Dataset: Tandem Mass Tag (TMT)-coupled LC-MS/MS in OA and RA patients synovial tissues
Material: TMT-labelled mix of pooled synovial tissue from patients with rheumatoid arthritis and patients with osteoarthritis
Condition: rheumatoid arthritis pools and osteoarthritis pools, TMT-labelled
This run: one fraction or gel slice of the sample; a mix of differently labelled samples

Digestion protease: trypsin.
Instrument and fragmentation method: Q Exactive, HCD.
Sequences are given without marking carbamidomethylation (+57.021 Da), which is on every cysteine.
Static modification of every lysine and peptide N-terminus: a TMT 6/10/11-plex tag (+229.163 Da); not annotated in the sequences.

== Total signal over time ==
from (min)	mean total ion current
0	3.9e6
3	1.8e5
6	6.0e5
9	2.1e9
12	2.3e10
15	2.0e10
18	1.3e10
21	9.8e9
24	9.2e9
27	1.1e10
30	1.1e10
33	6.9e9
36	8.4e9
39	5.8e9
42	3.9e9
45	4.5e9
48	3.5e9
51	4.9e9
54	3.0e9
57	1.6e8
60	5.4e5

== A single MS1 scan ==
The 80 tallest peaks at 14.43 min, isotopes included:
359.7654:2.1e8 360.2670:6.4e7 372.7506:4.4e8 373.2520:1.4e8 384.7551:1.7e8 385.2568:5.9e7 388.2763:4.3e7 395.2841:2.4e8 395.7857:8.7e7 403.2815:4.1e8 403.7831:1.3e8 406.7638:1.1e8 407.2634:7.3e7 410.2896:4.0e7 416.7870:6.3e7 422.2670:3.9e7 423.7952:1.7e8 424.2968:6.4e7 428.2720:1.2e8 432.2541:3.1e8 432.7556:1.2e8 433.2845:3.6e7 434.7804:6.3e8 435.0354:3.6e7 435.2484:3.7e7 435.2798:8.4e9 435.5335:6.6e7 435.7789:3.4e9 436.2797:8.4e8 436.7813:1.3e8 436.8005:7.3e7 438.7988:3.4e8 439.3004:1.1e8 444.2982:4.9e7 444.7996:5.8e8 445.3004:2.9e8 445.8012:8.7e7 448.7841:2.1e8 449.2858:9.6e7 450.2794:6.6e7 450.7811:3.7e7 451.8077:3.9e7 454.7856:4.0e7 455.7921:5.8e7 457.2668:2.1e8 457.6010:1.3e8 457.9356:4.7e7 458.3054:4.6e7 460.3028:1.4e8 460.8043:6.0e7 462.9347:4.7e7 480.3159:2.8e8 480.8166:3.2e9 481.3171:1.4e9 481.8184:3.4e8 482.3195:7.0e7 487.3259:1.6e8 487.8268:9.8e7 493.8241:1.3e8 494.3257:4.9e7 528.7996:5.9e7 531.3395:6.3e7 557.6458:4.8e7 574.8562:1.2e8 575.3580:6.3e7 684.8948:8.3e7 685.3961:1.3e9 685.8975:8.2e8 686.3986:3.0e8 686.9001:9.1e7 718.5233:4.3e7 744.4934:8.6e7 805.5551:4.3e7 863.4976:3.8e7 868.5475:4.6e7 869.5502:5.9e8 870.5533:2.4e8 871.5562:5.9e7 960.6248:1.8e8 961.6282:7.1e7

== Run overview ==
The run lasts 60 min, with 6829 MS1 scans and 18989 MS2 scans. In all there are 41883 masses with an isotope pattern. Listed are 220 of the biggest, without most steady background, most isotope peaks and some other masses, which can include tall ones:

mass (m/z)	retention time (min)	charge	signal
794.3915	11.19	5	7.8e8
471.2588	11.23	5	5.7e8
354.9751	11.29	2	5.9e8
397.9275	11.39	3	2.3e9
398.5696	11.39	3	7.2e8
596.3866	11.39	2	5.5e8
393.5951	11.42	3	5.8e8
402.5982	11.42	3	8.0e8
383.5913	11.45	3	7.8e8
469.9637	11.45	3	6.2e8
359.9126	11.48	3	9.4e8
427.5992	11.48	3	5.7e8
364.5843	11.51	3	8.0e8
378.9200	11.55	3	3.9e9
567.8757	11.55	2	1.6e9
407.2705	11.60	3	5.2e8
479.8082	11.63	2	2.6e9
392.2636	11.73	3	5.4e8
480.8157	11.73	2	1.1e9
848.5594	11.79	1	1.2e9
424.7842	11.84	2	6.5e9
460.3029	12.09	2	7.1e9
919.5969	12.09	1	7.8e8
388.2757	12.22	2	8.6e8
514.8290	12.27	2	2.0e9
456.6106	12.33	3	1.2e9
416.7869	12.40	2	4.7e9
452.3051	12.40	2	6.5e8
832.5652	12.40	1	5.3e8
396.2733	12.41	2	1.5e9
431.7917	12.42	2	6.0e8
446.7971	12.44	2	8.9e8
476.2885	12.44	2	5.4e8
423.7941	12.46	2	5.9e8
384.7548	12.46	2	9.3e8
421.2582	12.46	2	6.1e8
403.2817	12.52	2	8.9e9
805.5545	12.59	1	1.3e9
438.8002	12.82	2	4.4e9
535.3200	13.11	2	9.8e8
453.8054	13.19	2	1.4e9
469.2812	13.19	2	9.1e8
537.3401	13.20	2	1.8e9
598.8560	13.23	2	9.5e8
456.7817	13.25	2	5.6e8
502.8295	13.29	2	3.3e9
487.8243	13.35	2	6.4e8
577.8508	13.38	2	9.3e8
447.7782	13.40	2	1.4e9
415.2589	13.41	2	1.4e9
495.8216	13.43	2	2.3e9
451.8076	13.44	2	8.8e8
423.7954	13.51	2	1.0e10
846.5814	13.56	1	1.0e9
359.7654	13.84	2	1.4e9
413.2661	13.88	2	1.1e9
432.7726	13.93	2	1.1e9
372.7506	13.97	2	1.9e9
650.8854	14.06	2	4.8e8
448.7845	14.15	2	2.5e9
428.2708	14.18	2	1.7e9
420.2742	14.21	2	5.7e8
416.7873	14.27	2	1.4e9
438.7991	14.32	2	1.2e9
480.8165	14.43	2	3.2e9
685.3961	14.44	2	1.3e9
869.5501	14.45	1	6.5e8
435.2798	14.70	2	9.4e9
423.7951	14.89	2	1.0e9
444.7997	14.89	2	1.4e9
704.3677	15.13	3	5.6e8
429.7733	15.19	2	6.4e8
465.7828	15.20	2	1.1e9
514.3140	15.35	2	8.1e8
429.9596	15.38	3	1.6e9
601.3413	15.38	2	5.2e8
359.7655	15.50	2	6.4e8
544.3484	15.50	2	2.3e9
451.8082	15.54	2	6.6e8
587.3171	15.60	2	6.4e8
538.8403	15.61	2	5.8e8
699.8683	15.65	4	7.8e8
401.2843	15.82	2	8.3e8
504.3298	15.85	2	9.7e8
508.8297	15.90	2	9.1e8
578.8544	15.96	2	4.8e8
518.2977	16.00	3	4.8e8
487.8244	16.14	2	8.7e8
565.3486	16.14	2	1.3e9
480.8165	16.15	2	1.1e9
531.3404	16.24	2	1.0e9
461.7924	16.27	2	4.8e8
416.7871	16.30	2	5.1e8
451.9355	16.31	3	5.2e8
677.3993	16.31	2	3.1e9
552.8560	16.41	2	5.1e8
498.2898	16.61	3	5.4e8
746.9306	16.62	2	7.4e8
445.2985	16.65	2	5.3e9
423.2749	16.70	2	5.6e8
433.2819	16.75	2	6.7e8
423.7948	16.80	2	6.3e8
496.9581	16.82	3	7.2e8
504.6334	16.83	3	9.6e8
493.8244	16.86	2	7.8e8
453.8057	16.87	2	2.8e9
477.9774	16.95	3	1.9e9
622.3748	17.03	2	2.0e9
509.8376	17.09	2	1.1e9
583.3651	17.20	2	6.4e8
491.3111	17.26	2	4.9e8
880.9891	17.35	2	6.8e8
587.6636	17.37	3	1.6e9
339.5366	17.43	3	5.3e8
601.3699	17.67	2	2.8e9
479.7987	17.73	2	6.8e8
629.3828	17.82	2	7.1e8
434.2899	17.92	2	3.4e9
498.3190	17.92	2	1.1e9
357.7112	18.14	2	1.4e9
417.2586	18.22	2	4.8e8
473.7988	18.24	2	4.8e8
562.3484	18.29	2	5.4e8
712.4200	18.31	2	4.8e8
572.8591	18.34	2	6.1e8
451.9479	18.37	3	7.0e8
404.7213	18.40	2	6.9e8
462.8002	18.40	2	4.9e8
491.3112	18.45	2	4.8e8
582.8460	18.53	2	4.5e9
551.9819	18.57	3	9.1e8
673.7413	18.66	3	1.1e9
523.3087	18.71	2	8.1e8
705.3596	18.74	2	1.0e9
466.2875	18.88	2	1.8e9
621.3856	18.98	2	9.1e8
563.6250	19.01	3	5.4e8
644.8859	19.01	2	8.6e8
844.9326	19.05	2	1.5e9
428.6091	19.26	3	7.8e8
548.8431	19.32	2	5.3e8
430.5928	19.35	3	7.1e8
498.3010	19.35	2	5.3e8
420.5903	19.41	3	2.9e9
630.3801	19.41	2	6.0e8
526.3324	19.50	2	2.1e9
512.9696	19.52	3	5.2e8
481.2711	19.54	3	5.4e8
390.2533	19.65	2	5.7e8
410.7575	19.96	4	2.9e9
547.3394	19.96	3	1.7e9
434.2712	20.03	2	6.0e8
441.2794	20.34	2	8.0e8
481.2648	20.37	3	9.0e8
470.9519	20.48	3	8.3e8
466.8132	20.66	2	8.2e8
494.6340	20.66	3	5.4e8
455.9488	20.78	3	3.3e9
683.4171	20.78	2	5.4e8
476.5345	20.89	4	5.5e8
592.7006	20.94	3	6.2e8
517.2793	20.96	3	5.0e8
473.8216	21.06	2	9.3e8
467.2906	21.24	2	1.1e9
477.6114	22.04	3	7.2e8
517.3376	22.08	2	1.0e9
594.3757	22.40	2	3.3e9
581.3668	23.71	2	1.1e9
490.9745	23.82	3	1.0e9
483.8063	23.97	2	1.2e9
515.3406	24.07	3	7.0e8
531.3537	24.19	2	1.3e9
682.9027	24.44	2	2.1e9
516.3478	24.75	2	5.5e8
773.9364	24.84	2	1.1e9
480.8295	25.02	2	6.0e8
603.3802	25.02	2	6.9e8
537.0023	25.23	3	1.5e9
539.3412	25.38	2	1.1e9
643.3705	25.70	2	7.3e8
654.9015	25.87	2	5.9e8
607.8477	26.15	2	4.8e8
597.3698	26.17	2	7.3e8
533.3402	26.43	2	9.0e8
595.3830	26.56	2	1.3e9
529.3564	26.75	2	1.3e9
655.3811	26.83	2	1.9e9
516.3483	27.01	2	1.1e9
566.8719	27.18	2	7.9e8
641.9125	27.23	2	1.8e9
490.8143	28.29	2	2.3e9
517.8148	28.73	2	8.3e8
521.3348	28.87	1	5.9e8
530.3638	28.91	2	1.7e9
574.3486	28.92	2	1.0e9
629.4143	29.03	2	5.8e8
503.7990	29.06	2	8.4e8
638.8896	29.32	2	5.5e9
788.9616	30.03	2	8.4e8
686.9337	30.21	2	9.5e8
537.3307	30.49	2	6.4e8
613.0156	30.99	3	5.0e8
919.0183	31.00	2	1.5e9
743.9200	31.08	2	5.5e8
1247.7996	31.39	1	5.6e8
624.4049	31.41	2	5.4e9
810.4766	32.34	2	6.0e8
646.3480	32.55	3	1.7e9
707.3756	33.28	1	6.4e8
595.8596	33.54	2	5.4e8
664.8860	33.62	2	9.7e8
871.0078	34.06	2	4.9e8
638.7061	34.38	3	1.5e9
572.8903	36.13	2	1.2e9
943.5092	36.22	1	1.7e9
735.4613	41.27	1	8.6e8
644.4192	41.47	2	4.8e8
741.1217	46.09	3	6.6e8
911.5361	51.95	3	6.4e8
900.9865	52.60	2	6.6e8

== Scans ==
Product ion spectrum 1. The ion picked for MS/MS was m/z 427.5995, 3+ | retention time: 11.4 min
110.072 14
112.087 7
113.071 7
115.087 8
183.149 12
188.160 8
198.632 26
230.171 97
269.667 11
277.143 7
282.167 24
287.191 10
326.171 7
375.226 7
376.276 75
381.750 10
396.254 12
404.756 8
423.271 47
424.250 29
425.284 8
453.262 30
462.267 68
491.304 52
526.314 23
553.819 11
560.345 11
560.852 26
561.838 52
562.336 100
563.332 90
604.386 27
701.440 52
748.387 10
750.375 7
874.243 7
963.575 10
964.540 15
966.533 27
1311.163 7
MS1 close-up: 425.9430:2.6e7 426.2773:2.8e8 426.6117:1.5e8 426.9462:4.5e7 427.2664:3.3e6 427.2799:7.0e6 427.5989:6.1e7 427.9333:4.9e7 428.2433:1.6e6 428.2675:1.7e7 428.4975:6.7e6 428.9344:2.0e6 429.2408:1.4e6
Interpretation: GHRPLDK
ID confidence: 99%
Protein: Fibrinogen beta chain (FGB, P02675)
Peak identities:
- immonium H, 110.07
- immonium R-17, 112.09
- tag ion, 230.17
- b3-17(2+), 282.17
- b1, 287.19
- internal PLD, 326.17
- y1, 376.28
- a2, 396.25
- b2, 424.25
- b6(2+), 453.26
- y2, 491.30
- b3-18, 562.34
- y3, 604.39
- y4, 701.44

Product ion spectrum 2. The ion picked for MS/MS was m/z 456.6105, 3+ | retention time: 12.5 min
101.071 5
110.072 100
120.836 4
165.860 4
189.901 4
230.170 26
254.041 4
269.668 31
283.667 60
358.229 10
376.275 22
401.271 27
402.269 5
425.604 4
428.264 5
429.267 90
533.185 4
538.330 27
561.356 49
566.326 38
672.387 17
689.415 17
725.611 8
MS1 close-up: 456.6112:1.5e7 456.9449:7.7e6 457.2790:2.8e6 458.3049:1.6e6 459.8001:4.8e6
Interpretation: AGAHLQGGAK
ID confidence: 99%
Protein: Glyceraldehyde-3-phosphate dehydrogenase (GAPDH, P04406)
Peak identities:
- immonium Q, 101.07
- immonium H, 110.07
- tag ion, 230.17
- b4(2+), 283.67
- b2, 358.23
- y1, 376.28
- a3, 401.27
- b3, 429.27
- a4, 538.33
- y4, 561.36
- b4, 566.33
- y5-17, 672.39
- y5, 689.42

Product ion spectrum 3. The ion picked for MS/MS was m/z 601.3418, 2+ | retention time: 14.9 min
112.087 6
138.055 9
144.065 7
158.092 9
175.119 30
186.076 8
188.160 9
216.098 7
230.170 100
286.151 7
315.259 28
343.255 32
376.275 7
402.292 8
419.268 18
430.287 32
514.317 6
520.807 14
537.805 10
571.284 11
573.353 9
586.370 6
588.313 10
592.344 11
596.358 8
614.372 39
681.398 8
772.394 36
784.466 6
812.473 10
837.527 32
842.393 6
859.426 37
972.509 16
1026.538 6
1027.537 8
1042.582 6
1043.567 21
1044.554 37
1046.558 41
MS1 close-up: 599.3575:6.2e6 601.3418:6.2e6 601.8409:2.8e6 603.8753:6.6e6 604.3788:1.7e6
Interpretation: LSPSPTSQR
ID confidence: 99%
Protein: Prelamin-A/C (LMNA, P02545)
Peak identities:
- immonium R-17, 112.09
- y1-17, 158.09
- y1, 175.12
- internal SQ, 216.10
- tag ion, 230.17
- y2-17, 286.15
- a1, 315.26
- b1, 343.26
- a2, 402.29
- b2, 430.29
- y5-17, 571.28
- y5, 588.31
- b4-18, 596.36
- b4, 614.37
- y7, 772.39
- b6, 812.47
- y8-17, 842.39
- y8, 859.43

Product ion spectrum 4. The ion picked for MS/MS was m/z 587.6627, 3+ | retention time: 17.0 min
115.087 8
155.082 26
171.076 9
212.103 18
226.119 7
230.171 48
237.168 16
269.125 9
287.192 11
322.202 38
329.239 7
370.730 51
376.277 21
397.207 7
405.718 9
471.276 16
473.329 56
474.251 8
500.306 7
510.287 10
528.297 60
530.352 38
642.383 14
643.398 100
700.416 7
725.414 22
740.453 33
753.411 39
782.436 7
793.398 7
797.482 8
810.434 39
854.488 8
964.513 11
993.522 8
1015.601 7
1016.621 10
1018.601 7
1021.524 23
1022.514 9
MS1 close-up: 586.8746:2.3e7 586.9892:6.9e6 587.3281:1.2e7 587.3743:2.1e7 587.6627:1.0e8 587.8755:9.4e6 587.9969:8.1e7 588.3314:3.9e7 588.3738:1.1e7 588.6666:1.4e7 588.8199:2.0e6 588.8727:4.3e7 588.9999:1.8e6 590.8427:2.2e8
Interpretation: GPSGPQGPGGPP[Oxidation]GPK
ID confidence: 90%
Protein: Collagen alpha-1(I) chain (COL1A1, P02452)
Peak identities:
- internal GP, 155.08
- internal P[Oxidation]G, 171.08
- internal GPG, 212.10
- internal PQ, 226.12
- tag ion, 230.17
- y2(2+), 237.17
- internal GPGG, 269.13
- b1, 287.19
- y4(2+), 322.20
- y5(2+), 370.73
- y1, 376.28
- b3, 471.28
- y2, 473.33
- a4, 500.31
- b4-18, 510.29
- b4, 528.30
- y3, 530.35
- y4, 643.40
- a6, 725.41
- y5, 740.45
- b6, 753.41
- a7, 782.44
- b7-17, 793.40
- y6, 797.48
- b7, 810.43
- y7, 854.49
- b9, 964.51
- b10, 1021.52

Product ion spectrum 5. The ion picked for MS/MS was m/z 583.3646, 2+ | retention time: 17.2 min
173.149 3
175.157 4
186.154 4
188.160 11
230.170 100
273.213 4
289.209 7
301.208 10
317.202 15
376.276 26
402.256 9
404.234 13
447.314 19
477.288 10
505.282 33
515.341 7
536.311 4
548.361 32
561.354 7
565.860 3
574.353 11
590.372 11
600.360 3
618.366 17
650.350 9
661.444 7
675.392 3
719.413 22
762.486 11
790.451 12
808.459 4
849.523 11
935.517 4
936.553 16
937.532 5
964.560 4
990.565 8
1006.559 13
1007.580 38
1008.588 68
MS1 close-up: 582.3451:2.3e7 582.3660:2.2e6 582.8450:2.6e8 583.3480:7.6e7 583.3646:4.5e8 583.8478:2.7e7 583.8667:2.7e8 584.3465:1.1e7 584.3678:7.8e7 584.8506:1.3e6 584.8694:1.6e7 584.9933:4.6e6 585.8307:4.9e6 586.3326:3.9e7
Interpretation: SSTITAK
ID confidence: 99%
Protein: Tenascin (TNC, P24821)
Peak identities:
- tag ion, 230.17
- a1, 289.21
- b1, 317.20
- y1, 376.28
- b2, 404.23
- y2, 447.31
- a3, 477.29
- b3, 505.28
- y3, 548.36
- precursor-18(2+), 574.35
- a4, 590.37
- b4-18, 600.36
- b4, 618.37
- y4, 661.44
- b5, 719.41
- y5, 762.49
- b6, 790.45
- y6, 849.52

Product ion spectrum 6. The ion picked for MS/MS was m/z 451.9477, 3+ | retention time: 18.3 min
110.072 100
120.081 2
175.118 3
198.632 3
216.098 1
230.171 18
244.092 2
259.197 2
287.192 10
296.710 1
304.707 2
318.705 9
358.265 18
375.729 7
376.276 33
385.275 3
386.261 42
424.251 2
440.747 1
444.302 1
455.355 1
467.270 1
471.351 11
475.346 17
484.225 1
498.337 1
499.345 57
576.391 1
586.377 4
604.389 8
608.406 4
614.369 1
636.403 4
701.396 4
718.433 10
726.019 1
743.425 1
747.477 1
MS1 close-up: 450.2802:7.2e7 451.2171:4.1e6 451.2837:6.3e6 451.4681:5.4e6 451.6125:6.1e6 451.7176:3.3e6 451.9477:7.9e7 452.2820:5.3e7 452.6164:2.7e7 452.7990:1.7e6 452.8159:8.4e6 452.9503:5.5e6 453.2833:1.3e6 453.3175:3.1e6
Interpretation: GVLHNEVK
ID confidence: 99%
Protein: Proteoglycan 4 (PRG4, Q92954)
Peak identities:
- immonium H, 110.07
- internal NE-28, 216.10
- tag ion, 230.17
- internal NE, 244.09
- a1, 259.20
- b1, 287.19
- b4(2+), 318.71
- a2, 358.27
- b5(2+), 375.73
- y1, 376.28
- b2, 386.26
- a3, 471.35
- y2, 475.35
- b3, 499.35
- y3-18, 586.38
- y3, 604.39
- a4, 608.41
- b4, 636.40
- y4-17, 701.40
- y4, 718.43

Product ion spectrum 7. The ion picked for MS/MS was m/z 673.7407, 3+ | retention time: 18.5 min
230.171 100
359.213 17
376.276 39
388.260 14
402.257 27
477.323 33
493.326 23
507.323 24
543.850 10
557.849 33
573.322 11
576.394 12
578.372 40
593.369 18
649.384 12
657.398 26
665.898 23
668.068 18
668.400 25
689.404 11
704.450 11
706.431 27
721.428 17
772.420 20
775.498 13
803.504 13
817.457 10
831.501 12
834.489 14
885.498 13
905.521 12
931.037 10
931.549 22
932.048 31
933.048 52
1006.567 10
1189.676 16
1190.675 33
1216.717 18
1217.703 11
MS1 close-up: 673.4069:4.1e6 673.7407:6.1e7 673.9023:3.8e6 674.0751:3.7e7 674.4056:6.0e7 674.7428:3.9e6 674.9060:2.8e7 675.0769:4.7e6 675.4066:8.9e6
Interpretation: ESKPLTAQQTTK
ID confidence: 99%
Protein: Fibronectin (FN1, P02751)
Peak identities:
- tag ion, 230.17
- b1, 359.21
- y1, 376.28
- b3(2+), 402.26
- y2, 477.32
- b5(2+), 507.32
- b6(2+), 557.85
- y3, 578.37
- b7(2+), 593.37
- b8(2+), 657.40
- precursor-17(3+), 668.07
- precursor-17(3+)+i, 668.40
- y4-17, 689.40
- y4, 706.43
- b9(2+), 721.43
- a3, 775.50
- b3, 803.50
- y5-17, 817.46
- y5, 834.49
- y6, 905.52
- y7, 1006.57
- y9, 1216.72
Probable co-eluting peptide: GNTAAQLSK (2+), giving b4 573.32, y3 576.39, y4 704.45, b6 772.42, b7 885.50

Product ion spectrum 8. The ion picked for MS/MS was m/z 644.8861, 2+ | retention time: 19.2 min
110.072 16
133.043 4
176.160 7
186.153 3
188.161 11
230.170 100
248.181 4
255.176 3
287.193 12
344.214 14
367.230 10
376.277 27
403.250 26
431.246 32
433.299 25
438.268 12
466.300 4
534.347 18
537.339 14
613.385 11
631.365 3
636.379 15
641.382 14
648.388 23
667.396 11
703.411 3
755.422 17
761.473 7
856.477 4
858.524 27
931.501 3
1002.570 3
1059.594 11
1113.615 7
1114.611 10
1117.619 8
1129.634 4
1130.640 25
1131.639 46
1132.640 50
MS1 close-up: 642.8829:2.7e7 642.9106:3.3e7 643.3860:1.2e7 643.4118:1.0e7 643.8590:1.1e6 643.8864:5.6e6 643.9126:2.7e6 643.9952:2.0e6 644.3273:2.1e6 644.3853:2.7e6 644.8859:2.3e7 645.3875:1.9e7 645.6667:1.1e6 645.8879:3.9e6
Interpretation: GGSPLNTGK
ID confidence: 99%
Protein: Collagen alpha-3(VI) chain (COL6A3, P12111)
Peak identities:
- tag ion, 230.17
- b1, 287.19
- b2, 344.21
- y1, 376.28
- a3, 403.25
- b3, 431.25
- y2, 433.30
- y3, 534.35
- a5, 613.39
- y4-17, 631.37
- precursor-17(2+), 636.38
- b5, 641.38
- y4, 648.39
- b6, 755.42
- y5, 761.47
- b7, 856.48
- y6, 858.52
- y8, 1002.57

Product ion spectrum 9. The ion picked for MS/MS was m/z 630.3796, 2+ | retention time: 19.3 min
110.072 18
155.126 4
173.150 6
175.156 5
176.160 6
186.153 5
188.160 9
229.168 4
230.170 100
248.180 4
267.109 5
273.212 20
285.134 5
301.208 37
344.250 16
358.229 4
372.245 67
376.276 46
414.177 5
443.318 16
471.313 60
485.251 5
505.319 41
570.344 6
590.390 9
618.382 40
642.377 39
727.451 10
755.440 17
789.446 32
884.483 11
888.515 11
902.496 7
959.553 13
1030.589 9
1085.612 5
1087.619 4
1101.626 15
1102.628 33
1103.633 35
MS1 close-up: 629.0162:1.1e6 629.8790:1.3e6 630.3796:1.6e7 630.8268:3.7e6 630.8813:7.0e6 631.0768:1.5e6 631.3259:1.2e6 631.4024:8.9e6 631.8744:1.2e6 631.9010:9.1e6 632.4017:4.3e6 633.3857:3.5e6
Interpretation: AAVFHEK
ID confidence: 99%
Protein: Collagen alpha-2(VI) chain (COL6A2, P12110)
Peak identities:
- immonium H, 110.07
- tag ion, 230.17
- internal HE, 267.11
- a1, 273.21
- internal FH, 285.13
- b1, 301.21
- a2, 344.25
- b2, 372.25
- y1, 376.28
- internal FHE, 414.18
- a3, 443.32
- b3, 471.31
- y2, 505.32
- a4, 590.39
- b4, 618.38
- y3, 642.38
- a5, 727.45
- b5, 755.44
- y4, 789.45
- b6, 884.48
- y5, 888.52
- y6, 959.55

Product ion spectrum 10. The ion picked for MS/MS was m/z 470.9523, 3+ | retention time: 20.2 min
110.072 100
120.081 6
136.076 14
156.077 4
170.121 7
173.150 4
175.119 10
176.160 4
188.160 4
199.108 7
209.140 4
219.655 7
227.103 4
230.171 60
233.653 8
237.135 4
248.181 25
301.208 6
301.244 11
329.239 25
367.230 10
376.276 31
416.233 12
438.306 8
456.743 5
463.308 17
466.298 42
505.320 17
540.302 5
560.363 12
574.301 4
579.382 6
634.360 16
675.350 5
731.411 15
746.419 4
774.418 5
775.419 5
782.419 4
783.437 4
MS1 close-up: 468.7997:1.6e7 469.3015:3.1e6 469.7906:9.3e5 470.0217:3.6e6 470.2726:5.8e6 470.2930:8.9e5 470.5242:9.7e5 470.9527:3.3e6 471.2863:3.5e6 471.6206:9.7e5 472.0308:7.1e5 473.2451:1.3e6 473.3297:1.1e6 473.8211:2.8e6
Interpretation: VHLTPEEK
ID confidence: 99%
Protein: Hemoglobin subunit beta (HBB, P68871) (or a close relative)
Peak identities:
- immonium H, 110.07
- internal TP, 199.11
- internal PE, 227.10
- tag ion, 230.17
- b2(2+), 233.65
- a1, 301.24
- b1, 329.24
- y1, 376.28
- a2, 438.31
- b2, 466.30
- y2, 505.32
- b3, 579.38
- y3, 634.36
- y4, 731.41

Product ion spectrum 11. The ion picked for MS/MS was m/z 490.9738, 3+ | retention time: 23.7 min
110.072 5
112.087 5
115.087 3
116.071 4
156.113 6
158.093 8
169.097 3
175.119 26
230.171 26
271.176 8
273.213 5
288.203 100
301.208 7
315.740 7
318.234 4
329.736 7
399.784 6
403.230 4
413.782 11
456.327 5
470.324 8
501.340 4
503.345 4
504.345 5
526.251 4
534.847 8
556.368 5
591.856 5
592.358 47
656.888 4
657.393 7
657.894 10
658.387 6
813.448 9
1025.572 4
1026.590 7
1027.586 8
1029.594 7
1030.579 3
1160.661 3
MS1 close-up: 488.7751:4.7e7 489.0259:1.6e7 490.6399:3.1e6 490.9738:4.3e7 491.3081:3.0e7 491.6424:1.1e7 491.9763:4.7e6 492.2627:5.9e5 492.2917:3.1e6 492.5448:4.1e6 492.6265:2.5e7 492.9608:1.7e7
Interpretation: AKPALEDLR
ID confidence: 99%
Protein: Apolipoprotein A-I (APOA1, P02647)
Peak identities:
- immonium R-17, 112.09
- y1-17, 158.09
- internal PA, 169.10
- y1, 175.12
- tag ion, 230.17
- y2-17, 271.18
- a1, 273.21
- y2, 288.20
- b1, 301.21
- b2(2+), 329.74
- y3, 403.23
- b4(2+), 413.78
- b5(2+), 470.32
- internal PALED, 526.25
- b6(2+), 534.85
- b7(2+), 592.36
- y7, 813.45

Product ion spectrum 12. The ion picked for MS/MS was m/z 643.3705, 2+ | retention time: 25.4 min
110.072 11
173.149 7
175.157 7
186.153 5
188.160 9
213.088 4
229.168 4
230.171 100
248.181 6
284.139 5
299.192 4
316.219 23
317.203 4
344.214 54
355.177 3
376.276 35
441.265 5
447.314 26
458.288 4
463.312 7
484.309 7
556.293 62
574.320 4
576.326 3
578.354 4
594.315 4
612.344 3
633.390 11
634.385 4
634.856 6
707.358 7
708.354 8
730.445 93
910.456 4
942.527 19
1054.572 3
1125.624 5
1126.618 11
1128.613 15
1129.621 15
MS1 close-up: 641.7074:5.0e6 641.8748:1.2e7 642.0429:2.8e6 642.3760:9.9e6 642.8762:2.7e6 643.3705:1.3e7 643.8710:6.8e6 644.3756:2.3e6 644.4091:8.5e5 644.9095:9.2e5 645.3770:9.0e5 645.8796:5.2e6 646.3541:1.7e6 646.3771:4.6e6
Interpretation: NPDPWAK
ID confidence: 99%
Protein: Serotransferrin (TF, P02787)
Peak identities:
- internal PD, 213.09
- tag ion, 230.17
- internal PW, 284.14
- a1, 316.22
- b1, 344.21
- internal PWA, 355.18
- y1, 376.28
- b2, 441.27
- y2, 447.31
- b3, 556.29
- y3, 633.39
- precursor-17(2+), 634.86
- y4, 730.45
- b6, 910.46
- y6, 942.53

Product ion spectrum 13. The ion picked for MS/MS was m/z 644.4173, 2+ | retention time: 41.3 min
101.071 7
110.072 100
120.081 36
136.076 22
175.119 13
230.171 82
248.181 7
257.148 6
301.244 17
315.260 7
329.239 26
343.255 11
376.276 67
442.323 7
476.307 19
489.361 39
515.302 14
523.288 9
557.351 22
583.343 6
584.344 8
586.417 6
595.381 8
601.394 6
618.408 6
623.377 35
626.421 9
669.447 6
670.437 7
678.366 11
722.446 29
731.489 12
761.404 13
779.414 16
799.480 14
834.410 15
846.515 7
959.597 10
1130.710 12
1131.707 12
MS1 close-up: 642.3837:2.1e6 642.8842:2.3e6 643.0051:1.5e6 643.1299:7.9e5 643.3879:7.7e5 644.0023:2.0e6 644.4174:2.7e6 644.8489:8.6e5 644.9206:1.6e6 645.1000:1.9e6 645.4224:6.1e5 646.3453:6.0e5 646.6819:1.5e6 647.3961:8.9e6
Interpretation: VLDLELK
ID confidence: 99%
Protein: Annexin A1 (ANXA1, P04083)
Peak identities:
- tag ion, 230.17
- a1, 301.24
- b1, 329.24
- y1, 376.28
- b2, 442.32
- y2, 489.36
- b3, 557.35
- y3, 618.41
- b4, 670.44
- y4, 731.49
- b5, 799.48
- y5, 846.52
- y6, 959.60

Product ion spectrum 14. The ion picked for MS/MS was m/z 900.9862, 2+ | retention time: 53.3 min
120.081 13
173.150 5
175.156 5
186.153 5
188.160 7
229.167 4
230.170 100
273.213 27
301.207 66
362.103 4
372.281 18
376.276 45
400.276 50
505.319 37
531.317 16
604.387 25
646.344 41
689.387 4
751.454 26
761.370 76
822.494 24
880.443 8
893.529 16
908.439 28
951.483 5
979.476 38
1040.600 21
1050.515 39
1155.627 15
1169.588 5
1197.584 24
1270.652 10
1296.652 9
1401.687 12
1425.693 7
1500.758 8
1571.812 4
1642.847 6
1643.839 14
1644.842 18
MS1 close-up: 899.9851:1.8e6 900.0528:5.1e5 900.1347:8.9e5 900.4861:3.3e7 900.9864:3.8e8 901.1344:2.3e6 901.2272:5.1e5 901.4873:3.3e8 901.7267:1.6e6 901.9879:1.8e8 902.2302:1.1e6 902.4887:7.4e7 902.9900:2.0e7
Interpretation: AVMDDFAAFVEK
ID confidence: 99%
Protein: Albumin (ALB, P02768)
Peak identities:
- immonium F, 120.08
- tag ion, 230.17
- a1, 273.21
- b1, 301.21
- internal MDD, 362.10
- a2, 372.28
- y1, 376.28
- b2, 400.28
- y2, 505.32
- b3, 531.32
- y3, 604.39
- b4, 646.34
- y4, 751.45
- b5, 761.37
- y5, 822.49
- a6, 880.44
- y6, 893.53
- b6, 908.44
- a7, 951.48
- b7, 979.48
- y7, 1040.60
- b8, 1050.52
- y8, 1155.63
- a9, 1169.59
- b9, 1197.58
- y9, 1270.65
- b10, 1296.65
- y10, 1401.69
- b11, 1425.69
- y11, 1500.76

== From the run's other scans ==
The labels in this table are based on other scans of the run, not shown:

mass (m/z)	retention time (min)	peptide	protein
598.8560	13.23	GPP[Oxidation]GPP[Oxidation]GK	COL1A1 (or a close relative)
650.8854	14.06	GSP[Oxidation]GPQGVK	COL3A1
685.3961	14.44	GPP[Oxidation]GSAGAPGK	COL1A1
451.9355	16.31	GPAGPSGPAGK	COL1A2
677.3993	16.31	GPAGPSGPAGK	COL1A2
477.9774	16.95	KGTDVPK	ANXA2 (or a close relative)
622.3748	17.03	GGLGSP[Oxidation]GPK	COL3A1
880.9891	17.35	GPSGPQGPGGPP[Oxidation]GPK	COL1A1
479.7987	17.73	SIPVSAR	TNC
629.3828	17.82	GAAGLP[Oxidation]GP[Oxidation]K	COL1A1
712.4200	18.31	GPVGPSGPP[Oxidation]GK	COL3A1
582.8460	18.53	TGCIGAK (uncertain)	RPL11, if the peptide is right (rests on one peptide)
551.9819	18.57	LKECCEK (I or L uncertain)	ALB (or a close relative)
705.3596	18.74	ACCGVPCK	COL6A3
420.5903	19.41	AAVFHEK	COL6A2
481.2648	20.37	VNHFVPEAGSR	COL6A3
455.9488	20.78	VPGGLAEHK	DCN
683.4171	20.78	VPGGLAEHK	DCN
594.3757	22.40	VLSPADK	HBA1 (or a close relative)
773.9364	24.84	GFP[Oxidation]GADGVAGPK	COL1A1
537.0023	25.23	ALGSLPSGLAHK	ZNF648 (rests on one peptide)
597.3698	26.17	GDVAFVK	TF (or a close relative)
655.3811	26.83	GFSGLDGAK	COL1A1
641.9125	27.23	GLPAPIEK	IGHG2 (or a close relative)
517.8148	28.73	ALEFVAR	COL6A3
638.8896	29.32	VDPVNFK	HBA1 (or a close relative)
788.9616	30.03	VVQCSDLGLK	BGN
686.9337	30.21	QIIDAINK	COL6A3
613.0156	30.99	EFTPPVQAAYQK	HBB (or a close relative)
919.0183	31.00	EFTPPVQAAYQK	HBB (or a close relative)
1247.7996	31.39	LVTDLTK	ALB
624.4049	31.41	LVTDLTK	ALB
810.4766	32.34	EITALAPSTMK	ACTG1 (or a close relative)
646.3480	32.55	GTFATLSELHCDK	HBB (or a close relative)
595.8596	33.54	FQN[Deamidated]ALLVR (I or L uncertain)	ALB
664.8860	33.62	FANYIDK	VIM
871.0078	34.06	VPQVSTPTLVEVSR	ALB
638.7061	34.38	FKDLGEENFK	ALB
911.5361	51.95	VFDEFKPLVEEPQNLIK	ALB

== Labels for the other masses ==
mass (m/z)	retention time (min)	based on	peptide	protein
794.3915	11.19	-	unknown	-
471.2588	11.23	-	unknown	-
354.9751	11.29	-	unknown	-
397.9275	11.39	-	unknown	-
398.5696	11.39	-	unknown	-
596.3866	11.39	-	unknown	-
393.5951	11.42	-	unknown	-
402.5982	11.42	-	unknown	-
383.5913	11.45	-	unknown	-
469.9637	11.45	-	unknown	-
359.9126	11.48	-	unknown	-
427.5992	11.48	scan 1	GHRPLDK	FGB
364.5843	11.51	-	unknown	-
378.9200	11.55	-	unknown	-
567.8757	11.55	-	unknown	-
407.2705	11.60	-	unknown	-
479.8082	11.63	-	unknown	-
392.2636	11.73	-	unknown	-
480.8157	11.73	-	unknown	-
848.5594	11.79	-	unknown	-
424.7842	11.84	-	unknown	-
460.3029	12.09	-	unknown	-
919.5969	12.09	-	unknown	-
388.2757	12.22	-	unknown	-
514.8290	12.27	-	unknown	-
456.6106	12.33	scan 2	AGAHLQGGAK	GAPDH
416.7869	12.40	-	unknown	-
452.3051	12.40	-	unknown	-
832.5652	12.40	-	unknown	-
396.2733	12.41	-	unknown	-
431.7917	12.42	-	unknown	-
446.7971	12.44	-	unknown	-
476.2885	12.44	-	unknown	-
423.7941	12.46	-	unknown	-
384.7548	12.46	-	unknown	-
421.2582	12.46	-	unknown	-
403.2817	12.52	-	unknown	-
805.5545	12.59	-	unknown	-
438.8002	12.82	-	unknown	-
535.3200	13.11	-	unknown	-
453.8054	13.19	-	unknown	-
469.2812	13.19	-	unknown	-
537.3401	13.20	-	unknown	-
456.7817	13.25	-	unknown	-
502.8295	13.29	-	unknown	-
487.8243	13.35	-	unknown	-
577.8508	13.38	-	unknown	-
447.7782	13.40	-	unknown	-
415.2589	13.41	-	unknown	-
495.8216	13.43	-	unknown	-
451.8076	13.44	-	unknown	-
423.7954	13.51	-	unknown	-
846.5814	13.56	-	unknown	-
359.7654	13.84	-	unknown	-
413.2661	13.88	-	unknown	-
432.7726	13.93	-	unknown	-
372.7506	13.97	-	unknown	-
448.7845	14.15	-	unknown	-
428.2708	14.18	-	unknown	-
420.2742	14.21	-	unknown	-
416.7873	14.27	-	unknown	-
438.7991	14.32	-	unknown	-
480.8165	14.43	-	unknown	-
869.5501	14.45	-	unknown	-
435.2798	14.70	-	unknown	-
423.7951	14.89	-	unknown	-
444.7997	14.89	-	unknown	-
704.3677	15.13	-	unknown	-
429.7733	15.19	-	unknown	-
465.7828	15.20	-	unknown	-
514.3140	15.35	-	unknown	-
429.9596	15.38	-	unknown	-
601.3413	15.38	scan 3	LSPSPTSQR	LMNA
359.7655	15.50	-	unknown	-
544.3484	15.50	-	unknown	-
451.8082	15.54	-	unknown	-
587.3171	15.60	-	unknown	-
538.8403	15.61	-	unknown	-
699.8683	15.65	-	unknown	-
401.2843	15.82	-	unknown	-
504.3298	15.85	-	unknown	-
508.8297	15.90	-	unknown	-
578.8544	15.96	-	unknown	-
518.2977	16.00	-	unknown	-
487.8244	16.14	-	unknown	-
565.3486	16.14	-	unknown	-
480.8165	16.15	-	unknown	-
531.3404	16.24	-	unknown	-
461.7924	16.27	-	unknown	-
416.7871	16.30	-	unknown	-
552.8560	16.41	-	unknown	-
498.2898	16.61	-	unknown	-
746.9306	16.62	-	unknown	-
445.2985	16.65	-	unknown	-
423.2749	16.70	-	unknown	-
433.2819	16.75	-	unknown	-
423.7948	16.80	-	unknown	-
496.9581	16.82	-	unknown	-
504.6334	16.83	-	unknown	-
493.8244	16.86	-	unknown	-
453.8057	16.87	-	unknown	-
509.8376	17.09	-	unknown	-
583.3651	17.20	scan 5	SSTITAK	TNC
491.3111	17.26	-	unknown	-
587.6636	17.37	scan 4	GPSGPQGPGGPP[Oxidation]GPK	COL1A1
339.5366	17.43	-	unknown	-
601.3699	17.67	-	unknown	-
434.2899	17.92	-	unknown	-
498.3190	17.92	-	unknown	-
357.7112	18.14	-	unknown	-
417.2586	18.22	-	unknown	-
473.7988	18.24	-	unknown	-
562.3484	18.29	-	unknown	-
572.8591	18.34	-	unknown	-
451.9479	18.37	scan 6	GVLHNEVK	PRG4
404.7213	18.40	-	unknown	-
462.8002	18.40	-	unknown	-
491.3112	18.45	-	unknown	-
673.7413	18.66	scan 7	ESKPLTAQQTTK	FN1
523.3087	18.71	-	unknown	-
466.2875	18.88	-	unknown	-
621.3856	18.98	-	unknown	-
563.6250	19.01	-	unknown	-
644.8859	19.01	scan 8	GGSPLNTGK	COL6A3
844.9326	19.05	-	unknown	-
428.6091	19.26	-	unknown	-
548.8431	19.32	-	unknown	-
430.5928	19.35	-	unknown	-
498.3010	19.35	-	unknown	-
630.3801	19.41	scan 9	AAVFHEK	COL6A2
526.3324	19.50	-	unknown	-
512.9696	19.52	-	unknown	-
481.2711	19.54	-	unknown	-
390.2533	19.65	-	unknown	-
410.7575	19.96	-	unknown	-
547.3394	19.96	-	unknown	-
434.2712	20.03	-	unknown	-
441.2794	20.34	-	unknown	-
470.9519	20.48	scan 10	VHLTPEEK	HBB (or a close relative)
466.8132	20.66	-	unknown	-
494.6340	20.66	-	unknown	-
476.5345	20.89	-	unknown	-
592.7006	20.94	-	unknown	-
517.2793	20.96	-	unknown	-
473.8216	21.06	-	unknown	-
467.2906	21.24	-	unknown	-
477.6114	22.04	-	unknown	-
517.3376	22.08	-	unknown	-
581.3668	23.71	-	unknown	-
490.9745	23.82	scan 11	AKPALEDLR	APOA1
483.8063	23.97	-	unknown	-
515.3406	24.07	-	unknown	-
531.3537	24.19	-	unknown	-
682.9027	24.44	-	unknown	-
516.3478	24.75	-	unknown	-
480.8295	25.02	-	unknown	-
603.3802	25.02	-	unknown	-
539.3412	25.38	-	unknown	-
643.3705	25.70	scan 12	NPDPWAK	TF
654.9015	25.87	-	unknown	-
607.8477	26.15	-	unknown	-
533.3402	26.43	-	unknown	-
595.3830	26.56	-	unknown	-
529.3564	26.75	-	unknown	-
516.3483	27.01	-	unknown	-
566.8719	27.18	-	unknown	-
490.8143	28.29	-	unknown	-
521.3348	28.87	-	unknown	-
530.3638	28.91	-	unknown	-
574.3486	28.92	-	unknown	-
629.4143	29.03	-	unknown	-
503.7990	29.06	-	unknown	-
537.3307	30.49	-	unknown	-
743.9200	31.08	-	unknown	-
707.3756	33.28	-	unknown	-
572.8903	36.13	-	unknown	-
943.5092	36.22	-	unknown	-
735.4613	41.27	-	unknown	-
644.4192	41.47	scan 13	VLDLELK	ANXA1
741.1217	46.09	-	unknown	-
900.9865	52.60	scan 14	AVMDDFAAFVEK	ALB

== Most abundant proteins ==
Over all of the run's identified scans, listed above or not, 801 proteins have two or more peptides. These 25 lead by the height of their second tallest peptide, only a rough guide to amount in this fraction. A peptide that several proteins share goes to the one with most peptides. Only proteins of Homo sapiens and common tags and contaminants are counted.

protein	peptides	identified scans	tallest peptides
Albumin (ALB, P02768)	42	161	5.4e9 4.2e9 3.7e9
Hemoglobin subunit alpha (HBA1, P69905)	8	33	5.5e9 3.3e9 4.3e8
Collagen alpha-1(I) chain (COL1A1, P02452)	22	53	1.9e9 1.6e9 1.3e9
Hemoglobin subunit beta (HBB, P68871)	10	54	1.7e9 1.5e9 8.3e8
Collagen alpha-3(VI) chain (COL6A3, P12111)	52	94	1.0e9 9.5e8 9.0e8
Serotransferrin (TF, P02787)	16	35	7.3e8 7.3e8 5.2e8
Tenascin (TNC, P24821)	21	25	6.8e8 6.4e8 8.1e7
Actin, cytoplasmic 2 (ACTG1, P63261) (or a close relative)	11	58	1.7e9 6.0e8 1.0e8
Collagen alpha-1(III) chain (COL3A1, P02461)	16	28	2.0e9 4.8e8 4.8e8
Fibronectin (FN1, P02751)	38	56	1.1e9 4.4e8 4.2e8
Immunoglobulin heavy constant gamma 2 (IGHG2, P01859)	14	28	1.8e9 4.1e8 3.5e8
Fibrinogen alpha chain (FGA, P02671)	9	20	9.4e8 4.0e8 1.6e8
Annexin A2 (ANXA2, P07355)	6	20	1.9e9 3.4e8 1.7e8
Prelamin-A/C (LMNA, P02545)	13	18	5.2e8 3.4e8 1.1e8
Collagen alpha-2(VI) chain (COL6A2, P12110)	12	28	2.9e9 3.2e8 1.2e8
Fibrinogen beta chain (FGB, P02675)	11	22	5.7e8 3.1e8 1.0e8
Immunoglobulin kappa constant (IGKC, P01834) (or a close relative)	5	39	3.1e8 2.9e8 8.3e7
Gelsolin (GSN, P06396)	9	14	3.4e8 2.9e8 5.5e7
Histone H1.5 (H1-5, P16401)	5	6	3.5e8 2.4e8 1.4e8
Apolipoprotein A-I (APOA1, P02647)	9	18	1.0e9 2.3e8 6.2e7
Transforming growth factor-beta-induced protein ig-h3 (TGFBI, Q15582)	11	15	4.7e8 2.3e8 1.2e8
Glyceraldehyde-3-phosphate dehydrogenase (GAPDH, P04406)	12	29	1.2e9 2.2e8 1.4e8
Collagen alpha-2(I) chain (COL1A2, P08123)	13	21	3.1e9 2.2e8 1.4e8
Collagen alpha-1(VI) chain (COL6A1, P12109)	16	27	3.7e8 2.1e8 1.9e8
Fibrinogen gamma chain (FGG, P02679)	13	27	3.7e8 2.1e8 1.6e8